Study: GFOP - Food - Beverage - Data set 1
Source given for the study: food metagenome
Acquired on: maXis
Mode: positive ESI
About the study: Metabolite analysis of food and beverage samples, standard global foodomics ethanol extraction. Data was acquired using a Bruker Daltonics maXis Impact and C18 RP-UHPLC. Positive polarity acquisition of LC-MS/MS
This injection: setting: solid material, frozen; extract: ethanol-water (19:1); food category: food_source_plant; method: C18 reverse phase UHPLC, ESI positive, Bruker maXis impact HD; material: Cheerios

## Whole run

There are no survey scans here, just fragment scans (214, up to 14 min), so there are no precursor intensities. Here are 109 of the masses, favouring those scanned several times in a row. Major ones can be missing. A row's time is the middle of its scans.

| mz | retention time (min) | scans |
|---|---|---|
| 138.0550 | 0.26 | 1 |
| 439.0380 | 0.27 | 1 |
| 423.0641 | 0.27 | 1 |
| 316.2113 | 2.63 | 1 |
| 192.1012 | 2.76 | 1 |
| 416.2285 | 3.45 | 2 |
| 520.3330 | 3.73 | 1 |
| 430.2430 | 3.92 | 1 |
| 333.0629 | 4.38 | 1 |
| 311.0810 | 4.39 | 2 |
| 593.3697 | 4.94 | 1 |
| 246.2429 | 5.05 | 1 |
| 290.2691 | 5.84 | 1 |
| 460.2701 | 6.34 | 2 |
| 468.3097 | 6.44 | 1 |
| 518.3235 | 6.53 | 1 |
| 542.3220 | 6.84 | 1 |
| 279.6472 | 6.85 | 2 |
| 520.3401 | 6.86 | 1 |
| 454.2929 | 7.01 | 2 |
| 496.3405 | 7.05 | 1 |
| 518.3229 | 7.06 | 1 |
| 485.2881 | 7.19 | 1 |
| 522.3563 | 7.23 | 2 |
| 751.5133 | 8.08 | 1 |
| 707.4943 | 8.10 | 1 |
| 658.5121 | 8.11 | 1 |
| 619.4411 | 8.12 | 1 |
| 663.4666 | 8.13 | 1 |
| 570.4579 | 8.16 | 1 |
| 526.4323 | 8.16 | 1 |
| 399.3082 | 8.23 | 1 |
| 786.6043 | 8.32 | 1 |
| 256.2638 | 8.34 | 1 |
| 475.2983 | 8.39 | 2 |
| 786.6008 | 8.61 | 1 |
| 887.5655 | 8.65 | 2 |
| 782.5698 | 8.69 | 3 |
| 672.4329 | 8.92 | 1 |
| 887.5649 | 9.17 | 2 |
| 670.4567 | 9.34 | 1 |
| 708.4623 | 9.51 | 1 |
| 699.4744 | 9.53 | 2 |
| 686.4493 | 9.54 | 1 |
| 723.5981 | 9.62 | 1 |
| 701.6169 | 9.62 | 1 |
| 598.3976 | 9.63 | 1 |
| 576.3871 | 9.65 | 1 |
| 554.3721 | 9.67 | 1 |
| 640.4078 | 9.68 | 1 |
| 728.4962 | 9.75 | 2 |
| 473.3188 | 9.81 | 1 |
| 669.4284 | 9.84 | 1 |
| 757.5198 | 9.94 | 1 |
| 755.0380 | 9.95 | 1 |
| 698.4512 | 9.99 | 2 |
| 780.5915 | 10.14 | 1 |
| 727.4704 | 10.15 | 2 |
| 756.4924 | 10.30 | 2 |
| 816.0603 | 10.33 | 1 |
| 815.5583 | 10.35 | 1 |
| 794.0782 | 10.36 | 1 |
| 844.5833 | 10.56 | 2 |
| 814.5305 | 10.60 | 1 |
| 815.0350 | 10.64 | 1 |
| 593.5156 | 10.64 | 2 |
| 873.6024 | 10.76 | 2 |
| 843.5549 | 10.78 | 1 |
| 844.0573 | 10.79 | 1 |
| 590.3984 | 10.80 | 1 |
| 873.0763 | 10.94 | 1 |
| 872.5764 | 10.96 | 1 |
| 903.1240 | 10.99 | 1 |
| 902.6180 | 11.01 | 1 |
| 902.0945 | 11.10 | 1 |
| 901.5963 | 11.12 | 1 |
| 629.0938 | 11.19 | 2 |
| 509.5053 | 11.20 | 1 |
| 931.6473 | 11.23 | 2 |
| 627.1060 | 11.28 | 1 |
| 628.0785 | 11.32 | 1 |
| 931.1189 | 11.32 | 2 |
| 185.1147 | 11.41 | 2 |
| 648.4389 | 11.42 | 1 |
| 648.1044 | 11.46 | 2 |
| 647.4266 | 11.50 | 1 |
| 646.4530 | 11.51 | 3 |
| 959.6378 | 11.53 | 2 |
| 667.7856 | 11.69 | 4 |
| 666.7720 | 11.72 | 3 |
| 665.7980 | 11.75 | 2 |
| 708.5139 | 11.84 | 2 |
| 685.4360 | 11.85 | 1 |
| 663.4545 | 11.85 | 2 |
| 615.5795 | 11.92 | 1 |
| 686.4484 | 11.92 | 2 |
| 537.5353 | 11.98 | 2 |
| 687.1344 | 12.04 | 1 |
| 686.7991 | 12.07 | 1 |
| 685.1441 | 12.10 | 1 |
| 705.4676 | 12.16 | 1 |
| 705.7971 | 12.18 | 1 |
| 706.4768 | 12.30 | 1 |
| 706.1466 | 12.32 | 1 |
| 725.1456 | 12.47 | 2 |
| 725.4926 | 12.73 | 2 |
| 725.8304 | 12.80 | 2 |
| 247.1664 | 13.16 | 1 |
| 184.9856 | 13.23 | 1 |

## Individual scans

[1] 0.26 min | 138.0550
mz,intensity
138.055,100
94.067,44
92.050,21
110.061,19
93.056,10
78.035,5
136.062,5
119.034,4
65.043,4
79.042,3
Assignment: C7H7NO2, seen as [M+H]+. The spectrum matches Trigonelline, C[n+]1cccc(C(=O)[O-])c1 (MSI level 2).
Annotated peaks:
- 78.035 C5H4N+ (C2H4O2 lost)
- 92.050 C6H6N+ (CH2O2 lost)
- 110.061 C6H8NO+ (CO lost)
- 138.055 C7H8NO2+ (precursor)

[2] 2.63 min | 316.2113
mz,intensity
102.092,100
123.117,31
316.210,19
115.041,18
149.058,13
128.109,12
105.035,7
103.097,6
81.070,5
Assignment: C16H30NO5+; most likely C16H29NO5 as [M+H]+. No structure assigned.
Structure candidates for C16H29NO5 [M+H]+, most likely first:
- 0.11 COC(=O)CCC(=O)OCCN1C(C)(C)CC(O)CC1(C)C
- 0.03 CC1(C)CC(OC(=O)CCCC(=O)O)CC(C)(C)N1CCO (in silico)
- 0.03 COC(=O)CCC(=O)OC1CC(C)(C)N(CCO)C(C)(C)C1 (in silico)
- 0.83 other
Annotated peaks:
- 81.070 C6H9+
- 102.092 C5H12NO+
- 123.117 C9H15+
- 316.210 C16H30NO5+ (precursor)

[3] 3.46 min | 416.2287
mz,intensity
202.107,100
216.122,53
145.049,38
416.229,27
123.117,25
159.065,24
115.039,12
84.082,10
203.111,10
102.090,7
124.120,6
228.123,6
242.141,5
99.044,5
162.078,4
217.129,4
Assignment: C20H34NO8+; most likely C20H33NO8 as [M+H]+. No structure assigned.
Structure candidates for C20H33NO8 [M+H]+, most likely first:
- 0.21 COC(=O)CCC(=O)OC1CC(C)(C)N(CCOC(=O)CCC(=O)O)C(C)(C)C1 (in silico)
- 0.79 other
Annotated peaks:
- 84.082 C5H10N+
- 99.044 C5H7O2+
- 115.039 C5H7O3+
- 123.117 C9H15+
- 145.049 C6H9O4+
- 159.065 C7H11O4+
- 202.107 C9H16NO4+
- 228.123 C11H18NO4+
- 242.141 C12H20NO4+
- 416.229 C20H34NO8+ (precursor)

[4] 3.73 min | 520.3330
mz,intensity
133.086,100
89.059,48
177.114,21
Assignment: [M+NH4]+ of C22H46O12, probably undecaethylene glycol, OCCOCCOCCOCCOCCOCCOCCOCCOCCOCCOCCO. Class: Organooxygen compounds. A better scan would help confirm this.
Structure candidates for C22H46O12 [M+NH4]+, most likely first:
- 0.70 undecaethylene glycol, OCCOCCOCCOCCOCCOCCOCCOCCOCCOCCOCCO
- 0.30 other
Annotated peaks:
- 89.059 C4H9O2+ (*CCOCCO)
- 133.086 C6H13O3+ (*CCOCCOCCO)

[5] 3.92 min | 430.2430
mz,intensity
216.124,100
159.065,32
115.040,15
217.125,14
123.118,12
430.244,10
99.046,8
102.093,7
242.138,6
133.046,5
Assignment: [M+H]+ of C21H35NO8, probably COC(=O)CCC(=O)OCCN1C(C)(C)CC(OC(=O)CCC(=O)OC)CC1(C)C.
Structure candidates for C21H35NO8 [M+H]+, most likely first:
- 0.78 COC(=O)CCC(=O)OCCN1C(C)(C)CC(OC(=O)CCC(=O)OC)CC1(C)C
- 0.22 other
Annotated peaks:
- 115.040 C5H7O3+ (*C(=O)CCC(=O)OC)
- 123.118 C9H15+
- 159.065 C7H11O4+ (*CCOC(=O)CCC(=O)OC)
- 216.124 C10H18NO4+
- 430.244 C21H36NO8+ (precursor)

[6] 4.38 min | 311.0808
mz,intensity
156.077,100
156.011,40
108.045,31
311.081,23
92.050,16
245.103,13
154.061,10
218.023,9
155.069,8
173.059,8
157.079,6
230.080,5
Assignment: [M+H]+ of C12H14N4O4S, probably Sulfadimethoxine, COc1cc(NS(=O)(=O)c2ccc(N)cc2)nc(OC)n1.
Structure candidates for C12H14N4O4S [M+H]+, most likely first:
- 0.79 Sulfadimethoxine, COc1cc(NS(=O)(=O)c2ccc(N)cc2)nc(OC)n1
- 0.09 sulphamoprine, COc1cc(OC)nc(NS(=O)(=O)c2ccc(N)cc2)n1
- 0.05 Sulfadoxine, COc1ncnc(NS(=O)(=O)c2ccc(N)cc2)c1OC
- 0.07 other
Annotated peaks:
- 92.050 C6H6N+ (*c1ccc(N)cc1)
- 108.045 C6H6NO+
- 154.061 C6H8N3O2+ (*Nc1cc(OC)nc(OC)n1)
- 156.011 C6H6NO2S+ (*S(=O)(=O)c1ccc(N)cc1)
- 156.077 C6H10N3O2+ (*Nc1cc(OC)nc(OC)n1)
- 245.103 C12H13N4O2+ (H2O2S lost)
- 311.081 C12H15N4O4S+ (precursor)

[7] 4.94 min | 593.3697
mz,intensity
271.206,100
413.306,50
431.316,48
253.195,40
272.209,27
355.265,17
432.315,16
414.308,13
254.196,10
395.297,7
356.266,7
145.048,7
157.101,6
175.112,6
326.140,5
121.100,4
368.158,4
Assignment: [M+H]+ of C33H52O9; a weak lead is CC1C2C(CC3C4CC=C5CC(O)CCC5(C)C4CCC32C)OC12CCC(C)(COC1OC(CO)C(O)C(O)C1O)O2 or something close to it.
Annotated peaks:
- 157.101 C12H13+
- 175.112 C12H15O+
- 253.195 C19H25+
- 271.206 C19H27O+
- 355.265 C24H35O2+
- 395.297 C27H39O2+
- 413.306 C27H41O3+
- 431.316 C27H43O4+

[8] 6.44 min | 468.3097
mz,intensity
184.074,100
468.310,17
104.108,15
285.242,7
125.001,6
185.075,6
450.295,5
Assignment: [M+H]+ of LPC 14:0, C22H46NO7P (rule-based lipid annotation).
Annotated peaks:
- 104.108 C5H14NO+
- 125.001 C2H6O4P+
- 184.074 C5H15NO4P+
- 468.310 C22H47NO7P+ (precursor)

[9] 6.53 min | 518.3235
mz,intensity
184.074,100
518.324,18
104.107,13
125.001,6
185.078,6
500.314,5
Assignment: [M+H]+ of LPC 18:3, C26H48NO7P (rule-based lipid annotation). The chain is known only by its carbons and double bonds.
Annotated peaks:
- 104.107 C5H14NO+
- 125.001 C2H6O4P+
- 184.074 C5H15NO4P+
- 500.314 C26H47NO6P+ (H2O lost)
- 518.324 C26H49NO7P+ (precursor)

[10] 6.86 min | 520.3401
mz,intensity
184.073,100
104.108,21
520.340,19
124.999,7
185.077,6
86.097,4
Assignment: Level 3: LPC 18:2 | C26H50NO7P | [M+H]+.
Annotated peaks:
- 86.097 C5H12N+
- 104.108 C5H14NO+
- 124.999 C2H6O4P+
- 184.073 C5H15NO4P+
- 520.340 C26H51NO7P+ (precursor)

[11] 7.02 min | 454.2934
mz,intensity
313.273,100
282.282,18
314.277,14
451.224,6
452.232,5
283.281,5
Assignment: Fragments are those of a lysophosphatidylethanolamine. Mass fits LPE 16:0, C21H44NO7P, as [M+H]+. The spectrum gives chain length, not branching or attachment site.

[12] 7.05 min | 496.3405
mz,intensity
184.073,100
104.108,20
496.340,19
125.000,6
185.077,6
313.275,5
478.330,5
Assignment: [M+H]+ of LPC 16:0, C24H50NO7P (rule-based lipid annotation). Branching and the place of the chain on the backbone are not determined.
Annotated peaks:
- 104.108 C5H14NO+
- 125.000 C2H6O4P+
- 184.073 C5H15NO4P+
- 313.275 C19H37O3+
- 478.330 C24H49NO6P+ (H2O lost)
- 496.340 C24H51NO7P+ (precursor)

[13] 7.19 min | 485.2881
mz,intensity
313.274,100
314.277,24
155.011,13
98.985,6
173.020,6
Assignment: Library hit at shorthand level: LPG 16:0 | C22H45O9P | [M+H]+. The spectrum gives chain length, not branching or attachment site.
Annotated peaks:
- 155.011 C3H8O5P+
- 313.274 C19H37O3+

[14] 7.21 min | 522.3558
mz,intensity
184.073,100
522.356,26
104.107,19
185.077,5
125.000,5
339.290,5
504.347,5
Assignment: Level 3: LPC 18:1 | C26H52NO7P | [M+H]+. Double-bond position and branching are not determined.
Annotated peaks:
- 104.107 C5H14NO+
- 125.000 C2H6O4P+
- 184.073 C5H15NO4P+
- 339.290 C21H39O3+
- 504.347 C26H51NO6P+ (H2O lost)
- 522.356 C26H53NO7P+ (precursor)

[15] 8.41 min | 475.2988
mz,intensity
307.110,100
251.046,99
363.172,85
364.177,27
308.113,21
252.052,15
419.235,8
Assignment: C28H44O4P+; most likely C28H43O4P as [M+H]+. No structure assigned. Class: Organic phosphoric acids and derivatives.
Annotated peaks:
- 307.110 C16H20O4P+
- 363.172 C20H28O4P+
- 419.235 C24H36O4P+ (C4H8 lost)

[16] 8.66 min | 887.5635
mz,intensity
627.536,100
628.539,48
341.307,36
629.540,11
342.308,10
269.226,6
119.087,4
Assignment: C47H84O13P+; most likely C47H83O13P as [M+H]+. No structure assigned. Class: Glycerophospholipids.
Annotated peaks:
- 341.307 C21H41O3+
- 627.536 C41H71O4+

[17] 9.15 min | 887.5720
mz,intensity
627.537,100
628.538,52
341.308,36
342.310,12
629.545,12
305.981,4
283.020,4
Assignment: C47H84O13P+; most likely C47H83O13P as [M+H]+. No structure assigned. Class: Glycerophospholipids.
Annotated peaks:
- 341.308 C21H41O3+
- 627.537 C41H71O4+

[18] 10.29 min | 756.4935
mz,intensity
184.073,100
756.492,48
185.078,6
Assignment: Tentatively the lipid PC 36:8 (C44H72NO8P, [M+H-H2O]+). A better scan would help confirm this.
Annotated peaks:
- 184.073 C5H15NO4P+
- 756.492 C44H71NO7P+ (precursor)

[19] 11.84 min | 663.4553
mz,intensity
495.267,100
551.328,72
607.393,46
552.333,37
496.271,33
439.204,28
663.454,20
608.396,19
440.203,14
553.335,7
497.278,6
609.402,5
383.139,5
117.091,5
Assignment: [M+H]+, C42H63O4P, CC(C)(C)c1ccc(OP(=O)(Oc2ccc(C(C)(C)C)cc2C(C)(C)C)Oc2ccc(C(C)(C)C)cc2C(C)(C)C)c(C(C)(C)C)c1, Tris(2,4-di-tert-butylphenyl)phosphate [level 2].
Annotated peaks:
- 439.204 C26H32O4P+
- 495.267 C30H40O4P+
- 551.328 C34H48O4P+
- 607.393 C38H56O4P+ (C4H8 lost)
- 663.454 C42H64O4P+ (precursor)

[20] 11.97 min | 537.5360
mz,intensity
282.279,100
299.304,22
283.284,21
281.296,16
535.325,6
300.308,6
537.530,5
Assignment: [M+H]+ of C34H68N2O2; a weak lead is N-[2-(hexadecanoylamino)ethyl]hexadecanamide, CCCCCCCCCCCCCCCC(=O)NCCNC(=O)CCCCCCCCCCCCCCC or something close to it. A better scan would help confirm this.
Annotated peaks:
- 281.296 C18H37N2+
- 282.279 C18H36NO+

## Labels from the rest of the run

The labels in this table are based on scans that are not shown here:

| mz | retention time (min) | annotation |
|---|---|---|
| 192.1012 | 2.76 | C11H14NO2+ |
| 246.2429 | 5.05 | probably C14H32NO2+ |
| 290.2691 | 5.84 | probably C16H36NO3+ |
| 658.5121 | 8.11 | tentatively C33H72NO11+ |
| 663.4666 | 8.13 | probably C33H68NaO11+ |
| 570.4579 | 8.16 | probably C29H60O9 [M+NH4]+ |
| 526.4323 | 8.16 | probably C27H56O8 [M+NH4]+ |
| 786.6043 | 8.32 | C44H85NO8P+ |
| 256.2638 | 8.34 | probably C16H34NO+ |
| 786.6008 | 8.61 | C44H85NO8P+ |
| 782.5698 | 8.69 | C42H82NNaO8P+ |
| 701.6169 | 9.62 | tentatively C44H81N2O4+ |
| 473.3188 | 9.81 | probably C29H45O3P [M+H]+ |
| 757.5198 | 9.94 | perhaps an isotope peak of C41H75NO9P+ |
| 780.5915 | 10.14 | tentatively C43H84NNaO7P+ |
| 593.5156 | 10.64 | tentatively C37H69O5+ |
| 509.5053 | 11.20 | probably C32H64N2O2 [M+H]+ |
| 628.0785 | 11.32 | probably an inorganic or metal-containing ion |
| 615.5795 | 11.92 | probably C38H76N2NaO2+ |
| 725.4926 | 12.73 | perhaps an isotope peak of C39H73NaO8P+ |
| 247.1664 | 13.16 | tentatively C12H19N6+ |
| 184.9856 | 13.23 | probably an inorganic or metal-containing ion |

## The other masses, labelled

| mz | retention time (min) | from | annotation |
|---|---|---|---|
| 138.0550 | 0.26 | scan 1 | putatively Trigonelline, C7H7NO2 [M+H]+ |
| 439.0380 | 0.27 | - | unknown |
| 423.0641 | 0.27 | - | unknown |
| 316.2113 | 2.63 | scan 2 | probably C16H29NO5 [M+H]+ |
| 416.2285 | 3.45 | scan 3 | probably C20H33NO8 [M+H]+ |
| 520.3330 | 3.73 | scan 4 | likely undecaethylene glycol, C22H46O12 [M+NH4]+, usually a lab contaminant |
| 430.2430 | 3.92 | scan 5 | likely COC(=O)CCC(=O)OCCN1C(C)(C)CC(OC(=O)CCC(=O)OC)CC1(C)C, C21H35NO8 [M+H]+, usually a lab contaminant |
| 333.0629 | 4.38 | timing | probably [M+Na]+ of the molecule that gives 311.0810 (likely Sulfadimethoxine), often an added standard |
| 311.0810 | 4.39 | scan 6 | likely Sulfadimethoxine, C12H14N4O4S [M+H]+, often an added standard |
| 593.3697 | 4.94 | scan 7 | tentatively CC1C2C(CC3C4CC=C5CC(O)CCC5(C)C4CCC32C)OC12CCC(C)(COC1OC(CO)C(O)C(O)C1O)O2 or an isomer, C33H52O9 [M+H]+ |
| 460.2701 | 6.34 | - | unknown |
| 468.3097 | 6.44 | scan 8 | LPC 14:0, C22H46NO7P [M+H]+ |
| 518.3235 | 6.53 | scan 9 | LPC 18:3, C26H48NO7P [M+H]+ |
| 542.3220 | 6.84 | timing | probably [M+Na]+ of the molecule that gives 520.3401 (LPC 18:2) |
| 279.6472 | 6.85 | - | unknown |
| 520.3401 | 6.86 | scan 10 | LPC 18:2, C26H50NO7P [M+H]+ |
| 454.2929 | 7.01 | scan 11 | LPE 16:0, C21H44NO7P [M+H]+ |
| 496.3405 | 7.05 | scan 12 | LPC 16:0, C24H50NO7P [M+H]+ |
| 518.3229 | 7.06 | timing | probably [M+Na]+ of the molecule that gives 496.3405 (LPC 16:0) |
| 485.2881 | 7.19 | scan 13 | putatively LPG 16:0, C22H45O9P [M+H]+ |
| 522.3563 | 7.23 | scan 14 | LPC 18:1, C26H52NO7P [M+H]+ |
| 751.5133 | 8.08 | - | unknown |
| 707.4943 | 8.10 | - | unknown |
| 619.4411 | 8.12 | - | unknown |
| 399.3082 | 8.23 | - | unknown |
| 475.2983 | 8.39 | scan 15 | probably C28H43O4P [M+H]+ |
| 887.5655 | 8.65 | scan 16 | probably C47H83O13P [M+H]+ |
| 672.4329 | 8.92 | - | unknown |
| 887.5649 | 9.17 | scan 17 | probably C47H83O13P [M+H]+ |
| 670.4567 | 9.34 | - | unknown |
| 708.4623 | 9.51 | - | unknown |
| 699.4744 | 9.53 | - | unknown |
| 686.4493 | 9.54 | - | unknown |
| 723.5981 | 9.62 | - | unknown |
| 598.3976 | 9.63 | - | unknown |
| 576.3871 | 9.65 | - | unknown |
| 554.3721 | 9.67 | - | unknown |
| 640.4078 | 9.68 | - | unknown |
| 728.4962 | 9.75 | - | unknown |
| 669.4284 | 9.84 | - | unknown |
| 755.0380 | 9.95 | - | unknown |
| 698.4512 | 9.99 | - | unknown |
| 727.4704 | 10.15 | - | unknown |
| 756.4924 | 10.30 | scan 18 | tentatively PC 36:8, C44H72NO8P [M+H-H2O]+ |
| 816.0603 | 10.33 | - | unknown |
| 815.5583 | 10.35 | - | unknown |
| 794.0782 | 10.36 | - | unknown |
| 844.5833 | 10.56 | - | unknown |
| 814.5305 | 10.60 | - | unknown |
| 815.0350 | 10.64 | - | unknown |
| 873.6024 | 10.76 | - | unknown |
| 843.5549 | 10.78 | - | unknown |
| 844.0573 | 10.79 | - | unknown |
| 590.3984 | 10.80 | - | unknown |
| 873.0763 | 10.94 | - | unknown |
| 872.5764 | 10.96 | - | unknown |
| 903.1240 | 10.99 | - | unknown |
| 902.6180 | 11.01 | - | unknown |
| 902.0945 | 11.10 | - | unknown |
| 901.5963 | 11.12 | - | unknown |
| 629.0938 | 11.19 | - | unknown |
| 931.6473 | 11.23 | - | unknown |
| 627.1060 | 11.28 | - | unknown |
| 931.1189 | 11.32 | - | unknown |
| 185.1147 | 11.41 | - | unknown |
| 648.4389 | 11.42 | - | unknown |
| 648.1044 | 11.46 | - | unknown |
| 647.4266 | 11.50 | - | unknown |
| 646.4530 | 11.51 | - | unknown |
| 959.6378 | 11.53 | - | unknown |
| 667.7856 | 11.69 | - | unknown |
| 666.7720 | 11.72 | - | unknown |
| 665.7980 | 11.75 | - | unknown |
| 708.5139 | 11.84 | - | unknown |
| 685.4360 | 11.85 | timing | probably [M+Na]+ of the molecule that gives 663.4545 (putatively Tris(2,4-di-tert-butylphenyl)phosphate), usually a lab contaminant |
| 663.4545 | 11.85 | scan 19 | putatively Tris(2,4-di-tert-butylphenyl)phosphate, C42H63O4P [M+H]+, usually a lab contaminant |
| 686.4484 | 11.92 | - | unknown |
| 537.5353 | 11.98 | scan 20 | tentatively N-[2-(hexadecanoylamino)ethyl]hexadecanamide or an isomer, C34H68N2O2 [M+H]+, usually a lab contaminant |
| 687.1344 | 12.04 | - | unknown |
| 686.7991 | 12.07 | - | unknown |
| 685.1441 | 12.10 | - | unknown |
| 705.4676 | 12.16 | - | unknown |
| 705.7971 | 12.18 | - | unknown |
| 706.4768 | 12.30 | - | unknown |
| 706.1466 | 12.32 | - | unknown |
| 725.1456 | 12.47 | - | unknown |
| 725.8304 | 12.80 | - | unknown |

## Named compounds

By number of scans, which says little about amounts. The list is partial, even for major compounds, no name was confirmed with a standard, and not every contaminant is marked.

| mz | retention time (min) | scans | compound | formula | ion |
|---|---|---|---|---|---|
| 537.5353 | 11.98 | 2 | tentatively N-[2-(hexadecanoylamino)ethyl]hexadecanamide or an isomer, usually a lab contaminant | C34H68N2O2 | [M+H]+ |
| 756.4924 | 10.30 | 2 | tentatively PC 36:8 | C44H72NO8P | [M+H-H2O]+ |
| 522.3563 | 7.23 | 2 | LPC 18:1 | C26H52NO7P | [M+H]+ |
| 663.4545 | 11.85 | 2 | putatively Tris(2,4-di-tert-butylphenyl)phosphate, usually a lab contaminant | C42H63O4P | [M+H]+ |
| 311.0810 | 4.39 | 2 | likely Sulfadimethoxine, often an added standard | C12H14N4O4S | [M+H]+ |
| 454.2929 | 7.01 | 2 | LPE 16:0 | C21H44NO7P | [M+H]+ |
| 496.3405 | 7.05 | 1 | LPC 16:0 | C24H50NO7P | [M+H]+ |
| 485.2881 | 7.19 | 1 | putatively LPG 16:0 | C22H45O9P | [M+H]+ |
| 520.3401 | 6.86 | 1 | LPC 18:2 | C26H50NO7P | [M+H]+ |
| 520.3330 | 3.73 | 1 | likely undecaethylene glycol, usually a lab contaminant | C22H46O12 | [M+NH4]+ |
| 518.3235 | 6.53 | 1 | LPC 18:3 | C26H48NO7P | [M+H]+ |
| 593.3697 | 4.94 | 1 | tentatively CC1C2C(CC3C4CC=C5CC(O)CCC5(C)C4CCC32C)OC12CCC(C)(COC1OC(CO)C(O)C(O)C1O)O2 or an isomer | C33H52O9 | [M+H]+ |
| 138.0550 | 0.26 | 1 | putatively Trigonelline | C7H7NO2 | [M+H]+ |
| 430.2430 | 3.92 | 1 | likely COC(=O)CCC(=O)OCCN1C(C)(C)CC(OC(=O)CCC(=O)OC)CC1(C)C, usually a lab contaminant | C21H35NO8 | [M+H]+ |
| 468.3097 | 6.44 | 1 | LPC 14:0 | C22H46NO7P | [M+H]+ |